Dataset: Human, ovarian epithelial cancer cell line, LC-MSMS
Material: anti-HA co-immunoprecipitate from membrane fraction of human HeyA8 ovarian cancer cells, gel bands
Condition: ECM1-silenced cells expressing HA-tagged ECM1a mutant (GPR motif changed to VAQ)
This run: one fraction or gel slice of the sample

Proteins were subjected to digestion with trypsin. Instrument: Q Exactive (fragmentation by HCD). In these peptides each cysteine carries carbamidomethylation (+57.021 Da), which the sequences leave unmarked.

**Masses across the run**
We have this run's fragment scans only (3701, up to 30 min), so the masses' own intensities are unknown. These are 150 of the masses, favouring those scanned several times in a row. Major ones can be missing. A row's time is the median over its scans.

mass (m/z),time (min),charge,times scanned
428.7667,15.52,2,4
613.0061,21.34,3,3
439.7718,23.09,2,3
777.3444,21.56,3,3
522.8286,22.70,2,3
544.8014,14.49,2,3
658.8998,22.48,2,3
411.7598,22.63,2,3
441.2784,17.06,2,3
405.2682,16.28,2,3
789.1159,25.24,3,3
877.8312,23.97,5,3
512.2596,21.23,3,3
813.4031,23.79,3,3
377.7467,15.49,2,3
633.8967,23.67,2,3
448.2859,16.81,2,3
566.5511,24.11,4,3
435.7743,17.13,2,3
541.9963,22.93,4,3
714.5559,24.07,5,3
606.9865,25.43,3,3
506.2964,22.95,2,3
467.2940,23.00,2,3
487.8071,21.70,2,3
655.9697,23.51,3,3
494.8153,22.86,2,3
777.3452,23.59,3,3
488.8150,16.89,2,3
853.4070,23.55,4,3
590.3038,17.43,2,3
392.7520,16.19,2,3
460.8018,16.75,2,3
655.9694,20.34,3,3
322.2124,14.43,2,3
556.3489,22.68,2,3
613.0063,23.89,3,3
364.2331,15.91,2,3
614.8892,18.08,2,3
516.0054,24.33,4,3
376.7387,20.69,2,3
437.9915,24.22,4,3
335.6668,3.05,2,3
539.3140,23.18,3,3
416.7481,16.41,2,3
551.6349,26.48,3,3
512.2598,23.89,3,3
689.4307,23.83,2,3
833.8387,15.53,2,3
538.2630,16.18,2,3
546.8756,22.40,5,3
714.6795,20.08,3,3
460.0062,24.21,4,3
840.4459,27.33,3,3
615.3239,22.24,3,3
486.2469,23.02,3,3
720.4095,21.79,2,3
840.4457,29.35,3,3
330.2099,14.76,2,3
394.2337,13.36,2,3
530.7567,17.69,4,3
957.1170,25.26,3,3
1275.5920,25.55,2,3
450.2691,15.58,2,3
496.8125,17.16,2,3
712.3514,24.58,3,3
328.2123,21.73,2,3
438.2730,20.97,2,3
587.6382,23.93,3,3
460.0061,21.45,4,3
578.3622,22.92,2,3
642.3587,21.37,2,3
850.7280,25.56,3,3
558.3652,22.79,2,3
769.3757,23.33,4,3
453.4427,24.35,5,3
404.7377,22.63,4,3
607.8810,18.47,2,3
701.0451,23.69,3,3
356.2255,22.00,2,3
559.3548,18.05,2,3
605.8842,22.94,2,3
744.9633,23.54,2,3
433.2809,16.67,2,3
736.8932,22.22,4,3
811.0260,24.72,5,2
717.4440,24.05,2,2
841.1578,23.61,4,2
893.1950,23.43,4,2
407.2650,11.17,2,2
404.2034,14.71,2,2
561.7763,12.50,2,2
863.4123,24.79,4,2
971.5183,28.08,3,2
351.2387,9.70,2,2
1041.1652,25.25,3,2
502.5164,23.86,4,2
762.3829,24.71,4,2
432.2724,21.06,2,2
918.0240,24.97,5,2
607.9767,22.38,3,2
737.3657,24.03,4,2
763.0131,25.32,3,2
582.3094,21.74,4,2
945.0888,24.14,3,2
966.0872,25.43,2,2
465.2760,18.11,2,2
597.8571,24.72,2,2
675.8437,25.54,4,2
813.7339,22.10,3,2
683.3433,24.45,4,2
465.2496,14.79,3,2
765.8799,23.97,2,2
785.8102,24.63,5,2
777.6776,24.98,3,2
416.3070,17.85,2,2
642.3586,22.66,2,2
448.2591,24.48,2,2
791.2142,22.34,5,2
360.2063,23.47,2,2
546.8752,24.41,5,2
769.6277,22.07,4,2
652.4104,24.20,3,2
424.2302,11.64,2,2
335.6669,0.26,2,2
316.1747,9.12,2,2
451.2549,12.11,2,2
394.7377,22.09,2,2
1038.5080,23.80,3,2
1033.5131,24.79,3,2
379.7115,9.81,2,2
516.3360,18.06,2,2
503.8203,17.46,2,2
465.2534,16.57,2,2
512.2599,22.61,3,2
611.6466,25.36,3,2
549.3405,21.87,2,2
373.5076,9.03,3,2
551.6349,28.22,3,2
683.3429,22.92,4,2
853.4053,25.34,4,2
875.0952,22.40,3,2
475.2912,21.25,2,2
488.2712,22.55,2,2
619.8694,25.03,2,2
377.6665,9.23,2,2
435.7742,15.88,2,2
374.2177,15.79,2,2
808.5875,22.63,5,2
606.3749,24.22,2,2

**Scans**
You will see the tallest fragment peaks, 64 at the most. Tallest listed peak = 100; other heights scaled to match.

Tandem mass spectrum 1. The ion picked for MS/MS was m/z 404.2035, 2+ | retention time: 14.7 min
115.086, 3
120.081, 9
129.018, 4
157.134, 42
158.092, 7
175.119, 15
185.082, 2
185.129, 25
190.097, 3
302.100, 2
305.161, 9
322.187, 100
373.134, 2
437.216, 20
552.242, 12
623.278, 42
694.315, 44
Assignment: LAADDFR (confidence 0.99)
Fragment annotation: y2 at 322.187; y6 at 694.315; y5 at 623.278; a2 at 157.134; b2 at 185.129; y3 at 437.216; y1 at 175.119; y4 at 552.242; immonium F at 120.081; y2-NH3 at 305.161; y1-NH3 at 158.092; int. AADD at 373.134; int. ADD at 302.100

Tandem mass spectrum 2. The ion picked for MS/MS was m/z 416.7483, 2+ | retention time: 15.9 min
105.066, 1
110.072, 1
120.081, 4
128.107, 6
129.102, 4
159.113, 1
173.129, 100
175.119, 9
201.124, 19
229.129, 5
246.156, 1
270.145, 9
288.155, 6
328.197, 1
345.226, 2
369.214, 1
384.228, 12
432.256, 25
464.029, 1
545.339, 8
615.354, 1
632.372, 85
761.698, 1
Assignment: SISISVAR (confidence 0.99)
Fragment annotation: a2 at 173.129; y6 at 632.372; y4 at 432.256; b2 at 201.124; b3-H2O at 270.145; y1 at 175.119; y5 at 545.339; b3 at 288.155; y2-NH3 at 229.129; y3 at 345.226; y3-NH3 at 328.197; y2 at 246.156

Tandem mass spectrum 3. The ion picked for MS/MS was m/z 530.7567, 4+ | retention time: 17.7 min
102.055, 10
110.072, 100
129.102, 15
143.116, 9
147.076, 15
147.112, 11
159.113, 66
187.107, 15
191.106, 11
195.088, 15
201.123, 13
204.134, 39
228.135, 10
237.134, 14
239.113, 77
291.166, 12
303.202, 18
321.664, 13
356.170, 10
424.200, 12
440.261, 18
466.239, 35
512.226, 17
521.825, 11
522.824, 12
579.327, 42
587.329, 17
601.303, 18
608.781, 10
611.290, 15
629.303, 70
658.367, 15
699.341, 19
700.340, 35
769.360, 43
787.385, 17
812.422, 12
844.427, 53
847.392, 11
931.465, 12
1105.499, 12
Assignment: HTFSGVASVESSSGEAFHVGK (confidence 0.99)
Fragment annotation: immonium H at 110.072; b2 at 239.113; b6 at 629.303; y8 at 844.427; b8-H2O at 769.360; y2 at 204.134; y9²⁺ at 466.239; b7 at 700.340; y4 at 440.261; y3 at 303.202; y5 at 587.329; b5-H2O at 512.226; y1-H2O at 129.102; y2-NH3 at 187.107; y6 at 658.367; b6-H2O at 611.290; int. HV at 237.134; y9 at 931.465; y1 at 147.112; y12-H2O²⁺ at 608.781; immonium E at 102.055; int. GVA at 228.135; int. AFH at 356.170

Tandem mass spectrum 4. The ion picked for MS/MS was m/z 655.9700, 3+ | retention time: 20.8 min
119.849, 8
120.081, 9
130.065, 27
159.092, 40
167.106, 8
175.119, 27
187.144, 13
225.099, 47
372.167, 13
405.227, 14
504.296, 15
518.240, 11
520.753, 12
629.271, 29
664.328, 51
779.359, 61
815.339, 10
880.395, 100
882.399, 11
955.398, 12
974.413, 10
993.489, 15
Assignment: SHFEQWGTLTDCVVMR (confidence 0.99)
Fragment annotation: y7 at 880.395; y6 at 779.359; y5 at 664.328; b2 at 225.099; immonium W at 159.092; b5 at 629.271; y1 at 175.119; y8 at 993.489; y4 at 504.296; y3 at 405.227; b3 at 372.167; b8-H2O at 955.398; b6 at 815.339; immonium F at 120.081

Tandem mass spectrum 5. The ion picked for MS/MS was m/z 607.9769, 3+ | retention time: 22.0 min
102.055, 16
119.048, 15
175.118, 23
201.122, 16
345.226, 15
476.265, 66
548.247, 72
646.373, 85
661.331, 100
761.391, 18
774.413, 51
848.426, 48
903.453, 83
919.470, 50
Assignment: RFDEILEASDGIMVAR (confidence 0.99)
Fragment annotation: b5 at 661.331; y6 at 646.373; b7 at 903.453; b4 at 548.247; y4 at 476.265; b6 at 774.413; y9 at 919.470; y8 at 848.426; y1 at 175.118; y7 at 761.391; immonium E at 102.055; y3 at 345.226

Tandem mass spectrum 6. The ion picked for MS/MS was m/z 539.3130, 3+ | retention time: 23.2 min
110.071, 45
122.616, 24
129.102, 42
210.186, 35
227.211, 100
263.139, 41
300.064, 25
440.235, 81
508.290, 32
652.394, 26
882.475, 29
Assignment: KLEHLITELVHQR (confidence 0.90)
Fragment annotation: y3 at 440.235; immonium H at 110.071; b4 at 508.290; y7 at 882.475; y5 at 652.394

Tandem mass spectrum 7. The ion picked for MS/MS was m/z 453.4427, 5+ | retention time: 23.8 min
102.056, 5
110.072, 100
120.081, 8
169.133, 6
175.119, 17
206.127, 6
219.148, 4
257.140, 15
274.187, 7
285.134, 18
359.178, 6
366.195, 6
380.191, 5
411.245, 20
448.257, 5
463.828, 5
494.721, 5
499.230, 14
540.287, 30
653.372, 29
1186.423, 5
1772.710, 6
Assignment: HFVDSHHQKPVNAIIEHVR (confidence 0.90)
Fragment annotation: immonium H at 110.072; y4 at 540.287; y5 at 653.372; y3 at 411.245; b2 at 285.134; y1 at 175.119; a2 at 257.140; b4 at 499.230; immonium F at 120.081; y2 at 274.187; y3²⁺ at 206.127; b3-H2O at 366.195; b8²⁺ at 494.721; immonium E at 102.056; int. IEH at 380.191

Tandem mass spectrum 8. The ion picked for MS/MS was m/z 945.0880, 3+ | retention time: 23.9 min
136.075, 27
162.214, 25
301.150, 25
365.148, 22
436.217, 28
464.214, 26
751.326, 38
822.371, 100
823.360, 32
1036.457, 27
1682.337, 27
Assignment: YSNVIFLEVDVDDCQDVASECEVK (confidence 0.60)
Fragment annotation: y7 at 822.371; y6 at 751.326; a4 at 436.217; y9 at 1036.457; immonium Y at 136.075; b4 at 464.214; int. SNV at 301.150; b3 at 365.148

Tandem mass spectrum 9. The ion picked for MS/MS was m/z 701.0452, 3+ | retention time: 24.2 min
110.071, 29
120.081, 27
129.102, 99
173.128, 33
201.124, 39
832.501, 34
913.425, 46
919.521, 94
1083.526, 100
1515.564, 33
Assignment: KGEPVSAEDLGVSGALTVLMK (confidence 0.60)
Fragment annotation: b11 at 1083.526; y1-H2O at 129.102; y9 at 919.521; b9 at 913.425; int. TV at 201.124; y8 at 832.501; int. TV-CO at 173.128

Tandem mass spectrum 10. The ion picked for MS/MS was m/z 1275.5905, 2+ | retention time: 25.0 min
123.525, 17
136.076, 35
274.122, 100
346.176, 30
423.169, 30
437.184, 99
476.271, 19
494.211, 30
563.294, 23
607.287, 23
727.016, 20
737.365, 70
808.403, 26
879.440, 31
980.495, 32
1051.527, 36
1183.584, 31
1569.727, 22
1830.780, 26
Assignment: LCYVALDFEQEMATAASSSSLEK (confidence 0.99)
Fragment annotation: b2 at 274.122; b3 at 437.184; y7 at 737.365; y11 at 1051.527; immonium Y at 136.076; y10 at 980.495; y9 at 879.440; int. CYV at 423.169; y17 at 1830.780; y8 at 808.403; y5 at 563.294; b5 at 607.287; y4 at 476.271

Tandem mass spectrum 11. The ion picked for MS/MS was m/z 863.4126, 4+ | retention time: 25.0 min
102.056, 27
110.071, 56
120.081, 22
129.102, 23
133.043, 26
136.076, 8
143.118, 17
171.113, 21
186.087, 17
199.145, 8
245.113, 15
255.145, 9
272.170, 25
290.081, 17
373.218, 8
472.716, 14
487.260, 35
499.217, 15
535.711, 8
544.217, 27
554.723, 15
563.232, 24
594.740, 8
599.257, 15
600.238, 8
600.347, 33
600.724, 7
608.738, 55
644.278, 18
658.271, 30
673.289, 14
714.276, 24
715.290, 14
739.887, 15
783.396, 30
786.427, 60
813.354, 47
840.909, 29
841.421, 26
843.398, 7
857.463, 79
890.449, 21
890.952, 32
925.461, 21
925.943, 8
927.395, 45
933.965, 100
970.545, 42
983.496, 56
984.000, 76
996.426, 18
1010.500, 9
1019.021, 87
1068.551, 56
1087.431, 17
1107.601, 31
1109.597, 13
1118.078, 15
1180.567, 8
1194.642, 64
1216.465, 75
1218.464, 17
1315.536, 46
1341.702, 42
Assignment: ANEFHDVNCEVVAVSVDSHFSHLAWINTPR (confidence 0.99)
Fragment annotation: y16²⁺ at 933.965; y18²⁺ at 1019.021; y7 at 857.463; y17²⁺ 13C at 984.000; b10 at 1216.465; y10 at 1194.642; y6 at 786.427; y17²⁺ at 983.496; y19²⁺ at 1068.551; immonium H at 110.071; b10²⁺ at 608.738; b7 at 813.354; b11 at 1315.536; b8 at 927.395; y11 at 1341.702; y8 at 970.545; y4 at 487.260; y5 at 600.347; y15²⁺ 13C at 890.952; y9 at 1107.601; b11²⁺ at 658.271; y13²⁺ at 783.396; y14²⁺ at 840.909; b9²⁺ at 544.217; immonium E at 102.056; immonium C(cam) at 133.043; y2 at 272.170; b6 at 714.276; immonium F at 120.081; int. VA at 171.113; y16-NH3²⁺ at 925.461; y15²⁺ at 890.449; int. VA-CO at 143.118; int. CE at 290.081; b9 at 1087.431; b2 at 186.087; y20²⁺ at 1118.078; y12²⁺ at 739.887; b5 at 599.257; y2-NH3 at 255.145; y18-NH3²⁺ at 1010.500; b9-NH3²⁺ at 535.711; y3 at 373.218; int. VV at 199.145

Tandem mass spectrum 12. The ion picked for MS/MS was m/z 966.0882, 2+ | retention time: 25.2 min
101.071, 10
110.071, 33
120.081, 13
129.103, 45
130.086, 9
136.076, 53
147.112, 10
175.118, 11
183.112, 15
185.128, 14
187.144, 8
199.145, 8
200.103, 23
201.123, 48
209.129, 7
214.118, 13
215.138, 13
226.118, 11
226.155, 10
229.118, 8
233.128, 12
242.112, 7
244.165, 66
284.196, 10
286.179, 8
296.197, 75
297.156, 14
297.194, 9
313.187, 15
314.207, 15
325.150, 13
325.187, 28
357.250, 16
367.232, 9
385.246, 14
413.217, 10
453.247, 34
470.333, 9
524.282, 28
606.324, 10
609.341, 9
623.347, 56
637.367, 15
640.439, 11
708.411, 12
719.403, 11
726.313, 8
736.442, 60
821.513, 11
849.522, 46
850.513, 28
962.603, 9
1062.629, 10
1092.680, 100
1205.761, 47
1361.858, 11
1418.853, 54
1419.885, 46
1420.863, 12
Assignment: VTIAQGGVLPNIQAVLLPK (confidence 0.99)
Fragment annotation: y10 at 1092.680; b3-H2O at 296.197; y2 at 244.165; int. PNIQAV at 623.347; y14 at 1418.853; b2 at 201.123; y11 at 1205.761; y1-H2O at 129.103; int. PNIQ at 453.247; int. PNIQA at 524.282; int. LPN at 325.187; int. AQ at 200.103; y3 at 357.250; b2-H2O at 183.112; int. IAQ at 313.187; b3 at 314.207; int. IA at 185.128; b4 at 385.246; int. TI at 215.138; int. GGV at 214.118; b8-H2O at 708.411; y6 at 640.439; y13 at 1361.858; y1 at 147.112; y2-H2O at 226.155; int. AVL at 284.196; immonium Q at 101.071; b7-H2O at 609.341; y1-NH3 at 130.086; b4-H2O at 367.232; y4 at 470.333; int. TI-CO at 187.144

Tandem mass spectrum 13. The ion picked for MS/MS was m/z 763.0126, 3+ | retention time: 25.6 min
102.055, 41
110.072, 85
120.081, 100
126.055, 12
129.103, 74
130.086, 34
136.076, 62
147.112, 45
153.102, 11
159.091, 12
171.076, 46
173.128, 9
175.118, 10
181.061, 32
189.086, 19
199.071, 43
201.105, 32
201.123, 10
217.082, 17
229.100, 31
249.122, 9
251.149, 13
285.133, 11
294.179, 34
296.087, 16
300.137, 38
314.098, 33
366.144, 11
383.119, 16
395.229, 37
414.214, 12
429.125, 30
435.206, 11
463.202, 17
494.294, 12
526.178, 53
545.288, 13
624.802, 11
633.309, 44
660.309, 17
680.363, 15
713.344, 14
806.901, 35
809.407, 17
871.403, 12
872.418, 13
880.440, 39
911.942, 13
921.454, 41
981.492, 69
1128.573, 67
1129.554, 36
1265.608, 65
Assignment: ESDDPMAYIHFTAEGEVTFK (confidence 0.99)
Fragment annotation: immonium F at 120.081; immonium H at 110.072; y1-H2O at 129.103; y9 at 981.492; y10 at 1128.573; y11 at 1265.608; immonium Y at 136.076; b5-H2O at 526.178; y1 at 147.112; y11²⁺ at 633.309; b2-H2O at 199.071; a1 at 102.055; y8 at 880.440; int. PMA at 300.137; y3 at 395.229; y14²⁺ at 806.901; y1-NH3 at 130.086; y2 at 294.179; b3-H2O at 314.098; int. PM-CO at 201.105; int. PM at 229.100; b4-H2O at 429.125; a2 at 189.086; int. PMAY at 463.202; y7 at 809.407; b2 at 217.082; y6 at 680.363; int. PMAYIH at 713.344; y15²⁺ at 872.418; int. IH at 251.149; y16-H2O²⁺ at 911.942; y4 at 494.294; int. YIH at 414.214; int. HF at 285.133; y11-NH3²⁺ at 624.802; int. VT at 201.123; int. FT at 249.122; int. VT-CO at 173.128

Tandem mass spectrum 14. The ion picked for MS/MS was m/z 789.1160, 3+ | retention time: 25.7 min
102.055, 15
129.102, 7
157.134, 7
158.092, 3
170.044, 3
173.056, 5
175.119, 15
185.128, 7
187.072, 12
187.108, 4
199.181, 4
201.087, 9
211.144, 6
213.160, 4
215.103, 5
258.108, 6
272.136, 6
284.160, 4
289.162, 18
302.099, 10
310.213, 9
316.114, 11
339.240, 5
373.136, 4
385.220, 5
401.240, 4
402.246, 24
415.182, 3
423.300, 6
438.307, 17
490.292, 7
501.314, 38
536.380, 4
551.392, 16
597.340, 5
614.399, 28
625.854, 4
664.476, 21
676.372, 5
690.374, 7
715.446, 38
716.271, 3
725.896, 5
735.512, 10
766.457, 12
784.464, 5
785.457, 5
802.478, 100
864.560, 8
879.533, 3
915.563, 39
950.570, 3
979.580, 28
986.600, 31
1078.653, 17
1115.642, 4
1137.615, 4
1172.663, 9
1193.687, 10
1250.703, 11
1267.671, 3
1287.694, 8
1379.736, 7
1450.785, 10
Assignment: KPLVIIAEDVDGEALSTLVLNR (confidence 0.99)
Fragment annotation: y7 at 802.478; y8 at 915.563; y6 at 715.446; y4 at 501.314; y9 at 986.600; b9 at 979.580; y5 at 614.399; y3 at 402.246; b6 at 664.476; y2 at 289.162; b4 at 438.307; b10 at 1078.653; b5 at 551.392; y1 at 175.119; immonium E at 102.055; int. GE at 187.072; b12 at 1250.703; int. AED at 316.114; b14 at 1450.785; b11 at 1193.687; int. DGE at 302.099; b7 at 735.512; int. AE at 201.087; y11 at 1172.663; int. PLV at 310.213; b8 at 864.560; y12 at 1287.694; b13²⁺ at 690.374; b13 at 1379.736; int. IA at 185.128; int. IA-CO at 157.134; b9²⁺ at 490.292; b4-NH3²⁺ at 211.144; int. PLVI at 423.300; y2-NH3 at 272.136; int. GEA at 258.108; b11²⁺ at 597.340; y7-H2O at 784.464; b14²⁺ at 725.896; int. DG at 173.056; y3-NH3 at 385.220; b3 at 339.240; y7-NH3 at 785.457; int. DV at 215.103; y19³⁺ at 676.372; int. PLVII at 536.380; y10 at 1115.642; b12²⁺ at 625.854; int. DV-CO at 187.108; int. DGEA at 373.136; int. LV at 213.160; int. STLV at 401.240; int. AEDV at 415.182; y1-NH3 at 158.092

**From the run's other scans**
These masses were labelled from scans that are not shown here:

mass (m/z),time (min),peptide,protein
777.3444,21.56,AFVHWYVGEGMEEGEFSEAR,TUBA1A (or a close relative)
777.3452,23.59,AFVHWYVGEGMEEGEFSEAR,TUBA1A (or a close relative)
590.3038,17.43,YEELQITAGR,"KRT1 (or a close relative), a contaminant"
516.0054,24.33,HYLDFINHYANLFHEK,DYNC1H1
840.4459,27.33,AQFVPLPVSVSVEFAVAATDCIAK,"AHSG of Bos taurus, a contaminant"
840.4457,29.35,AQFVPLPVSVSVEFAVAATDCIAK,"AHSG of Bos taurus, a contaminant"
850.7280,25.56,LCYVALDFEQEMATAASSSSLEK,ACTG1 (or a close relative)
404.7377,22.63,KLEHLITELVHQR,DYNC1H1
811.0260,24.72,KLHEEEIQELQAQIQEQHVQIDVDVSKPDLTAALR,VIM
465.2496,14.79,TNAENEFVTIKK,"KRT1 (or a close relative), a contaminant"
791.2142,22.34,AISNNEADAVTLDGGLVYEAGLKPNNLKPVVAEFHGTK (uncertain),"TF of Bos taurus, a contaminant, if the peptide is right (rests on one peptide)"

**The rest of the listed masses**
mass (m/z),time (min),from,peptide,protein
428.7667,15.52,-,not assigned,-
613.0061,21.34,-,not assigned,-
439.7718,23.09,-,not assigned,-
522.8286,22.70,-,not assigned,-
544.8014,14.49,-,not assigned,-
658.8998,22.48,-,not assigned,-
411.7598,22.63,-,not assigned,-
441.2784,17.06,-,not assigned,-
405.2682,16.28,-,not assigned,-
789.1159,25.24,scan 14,KPLVIIAEDVDGEALSTLVLNR,HSPD1
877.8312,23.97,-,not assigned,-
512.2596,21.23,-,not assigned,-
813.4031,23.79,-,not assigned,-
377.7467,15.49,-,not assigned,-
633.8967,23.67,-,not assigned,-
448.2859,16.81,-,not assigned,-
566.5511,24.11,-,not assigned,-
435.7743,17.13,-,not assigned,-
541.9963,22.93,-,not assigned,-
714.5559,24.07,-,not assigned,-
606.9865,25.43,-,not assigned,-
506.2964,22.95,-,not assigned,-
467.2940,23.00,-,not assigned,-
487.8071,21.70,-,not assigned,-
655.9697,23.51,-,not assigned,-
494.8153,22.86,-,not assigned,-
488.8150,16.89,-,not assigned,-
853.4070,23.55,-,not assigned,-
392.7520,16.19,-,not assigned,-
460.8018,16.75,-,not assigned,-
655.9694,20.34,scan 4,SHFEQWGTLTDCVVMR,HNRNPA1 (or a close relative)
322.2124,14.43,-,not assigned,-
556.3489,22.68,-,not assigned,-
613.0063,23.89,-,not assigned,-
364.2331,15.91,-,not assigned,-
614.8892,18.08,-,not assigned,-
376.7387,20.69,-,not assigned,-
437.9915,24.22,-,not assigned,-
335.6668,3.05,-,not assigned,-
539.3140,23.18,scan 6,KLEHLITELVHQR,DYNC1H1
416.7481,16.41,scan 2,SISISVAR,"KRT1 (or a close relative), a contaminant"
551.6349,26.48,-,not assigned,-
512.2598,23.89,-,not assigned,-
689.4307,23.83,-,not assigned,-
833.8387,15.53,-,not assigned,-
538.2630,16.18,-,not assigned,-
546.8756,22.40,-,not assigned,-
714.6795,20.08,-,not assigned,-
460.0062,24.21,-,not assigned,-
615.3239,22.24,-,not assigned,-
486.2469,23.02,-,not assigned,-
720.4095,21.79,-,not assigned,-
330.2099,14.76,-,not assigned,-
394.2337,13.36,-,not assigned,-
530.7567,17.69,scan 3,HTFSGVASVESSSGEAFHVGK,"AHSG of Bos taurus, a contaminant"
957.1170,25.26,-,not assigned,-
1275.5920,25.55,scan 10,LCYVALDFEQEMATAASSSSLEK,ACTG1 (or a close relative)
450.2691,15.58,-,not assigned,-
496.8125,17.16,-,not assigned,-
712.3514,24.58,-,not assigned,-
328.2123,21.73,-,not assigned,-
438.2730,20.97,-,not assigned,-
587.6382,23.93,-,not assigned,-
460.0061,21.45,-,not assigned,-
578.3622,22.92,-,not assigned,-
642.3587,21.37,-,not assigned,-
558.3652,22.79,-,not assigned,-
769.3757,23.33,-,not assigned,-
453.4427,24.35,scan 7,HFVDSHHQKPVNAIIEHVR,SND1
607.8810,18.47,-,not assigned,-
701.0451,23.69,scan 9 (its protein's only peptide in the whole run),KGEPVSAEDLGVSGALTVLMK (uncertain),"MTHFD1, if the peptide is right (rests on one peptide)"
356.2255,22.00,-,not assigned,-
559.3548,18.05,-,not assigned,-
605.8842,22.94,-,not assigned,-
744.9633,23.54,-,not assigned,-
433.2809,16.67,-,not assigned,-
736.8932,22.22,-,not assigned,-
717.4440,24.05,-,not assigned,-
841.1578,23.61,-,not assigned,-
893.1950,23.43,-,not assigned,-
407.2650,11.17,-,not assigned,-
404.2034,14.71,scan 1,LAADDFR,"KRT10 (or a close relative), a contaminant"
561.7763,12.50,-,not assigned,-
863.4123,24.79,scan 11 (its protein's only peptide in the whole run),ANEFHDVNCEVVAVSVDSHFSHLAWINTPR,PRDX3 (rests on one peptide)
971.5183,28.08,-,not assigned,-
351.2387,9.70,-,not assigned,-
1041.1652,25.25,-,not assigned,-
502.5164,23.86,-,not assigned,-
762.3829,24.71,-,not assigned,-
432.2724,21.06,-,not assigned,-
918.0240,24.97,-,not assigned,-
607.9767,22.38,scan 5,RFDEILEASDGIMVAR,PKM
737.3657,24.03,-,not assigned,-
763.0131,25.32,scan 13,ESDDPMAYIHFTAEGEVTFK,HSP90B1
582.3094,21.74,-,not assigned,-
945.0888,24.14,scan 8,YSNVIFLEVDVDDCQDVASECEVK (uncertain),"TXN, if the peptide is right"
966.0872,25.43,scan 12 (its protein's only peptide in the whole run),VTIAQGGVLPNIQAVLLPK,H2AC1 (or a close relative) (rests on one peptide)
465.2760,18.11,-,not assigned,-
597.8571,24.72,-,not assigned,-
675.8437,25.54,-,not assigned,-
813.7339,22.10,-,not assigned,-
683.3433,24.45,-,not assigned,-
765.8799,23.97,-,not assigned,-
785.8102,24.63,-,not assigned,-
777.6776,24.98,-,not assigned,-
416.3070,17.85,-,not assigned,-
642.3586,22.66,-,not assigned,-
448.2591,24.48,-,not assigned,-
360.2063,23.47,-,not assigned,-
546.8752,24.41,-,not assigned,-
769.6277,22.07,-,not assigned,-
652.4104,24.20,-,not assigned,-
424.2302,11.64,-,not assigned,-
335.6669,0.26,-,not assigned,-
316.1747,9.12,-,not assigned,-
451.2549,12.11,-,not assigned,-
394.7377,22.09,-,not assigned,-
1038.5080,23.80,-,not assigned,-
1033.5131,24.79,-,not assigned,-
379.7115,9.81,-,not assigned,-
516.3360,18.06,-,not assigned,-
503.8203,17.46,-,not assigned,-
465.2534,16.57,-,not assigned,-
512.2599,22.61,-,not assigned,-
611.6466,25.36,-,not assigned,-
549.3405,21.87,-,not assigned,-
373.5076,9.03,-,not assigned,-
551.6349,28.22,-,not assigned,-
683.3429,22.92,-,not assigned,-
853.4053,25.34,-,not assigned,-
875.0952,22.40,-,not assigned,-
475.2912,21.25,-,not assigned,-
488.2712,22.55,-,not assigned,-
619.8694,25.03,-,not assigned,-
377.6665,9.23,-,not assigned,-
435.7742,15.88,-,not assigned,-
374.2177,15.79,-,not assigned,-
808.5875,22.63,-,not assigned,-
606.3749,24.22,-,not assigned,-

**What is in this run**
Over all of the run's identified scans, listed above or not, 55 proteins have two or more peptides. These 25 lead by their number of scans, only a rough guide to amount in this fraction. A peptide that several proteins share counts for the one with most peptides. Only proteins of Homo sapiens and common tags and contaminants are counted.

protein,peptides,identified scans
"Keratin, type II cytoskeletal 1 (KRT1, P04264), a common contaminant",33,45
"Heat shock protein HSP 90-beta (HSP90AB1, P08238)",3,35
"Alpha-2-HS-glycoprotein (AHSG, P12763, Bos taurus), a common contaminant",3,31
"Elongation factor 1-alpha 1 (EEF1A1, P68104) (or a close relative)",2,30
"Keratin, type I cytoskeletal 10 (KRT10, P13645), a common contaminant",17,24
"Albumin (ALB, P02769, Bos taurus), a common contaminant",9,23
"Keratin, type I cytoskeletal 9 (KRT9, P35527), a common contaminant",15,20
"Keratin, type II cytoskeletal 6C (KRT6C, P48668) (or a close relative), a common contaminant",16,17
"Endoplasmin (HSP90B1, P14625)",15,16
"Hornerin (HRNR, Q86YZ3), a common contaminant",12,15
"Trypsin (P00761, Sus scrofa), a common contaminant",5,15
"Keratin, type I cytoskeletal 14 (KRT14, P02533), a common contaminant",14,14
"Glyceraldehyde-3-phosphate dehydrogenase (GAPDH, P04406)",5,13
"Keratin, type II cytoskeletal 2 epidermal (KRT2, P35908), a common contaminant",11,12
"Desmoplakin (DSP, P15924)",10,10
"Keratin, type I cytoskeletal 16 (KRT16, P08779), a common contaminant",9,10
"60 kDa heat shock protein, mitochondrial (HSPD1, P10809)",5,10
"Keratin, type II cytoskeletal 5 (KRT5, P13647), a common contaminant",9,9
"Keratin, type I cytoskeletal 13 (KRT13, P13646), a common contaminant",9,9
"Tubulin alpha-1A chain (TUBA1A, Q71U36) (or a close relative)",4,9
"Actin, cytoplasmic 2 (ACTG1, P63261) (or a close relative)",3,9
"Transketolase (TKT, P29401)",4,7
"Elongation factor 2 (EEF2, P13639)",3,6
"Cytoplasmic dynein 1 heavy chain 1 (DYNC1H1, Q14204)",2,6
"Heat shock cognate 71 kDa protein (HSPA8, P11142)",4,5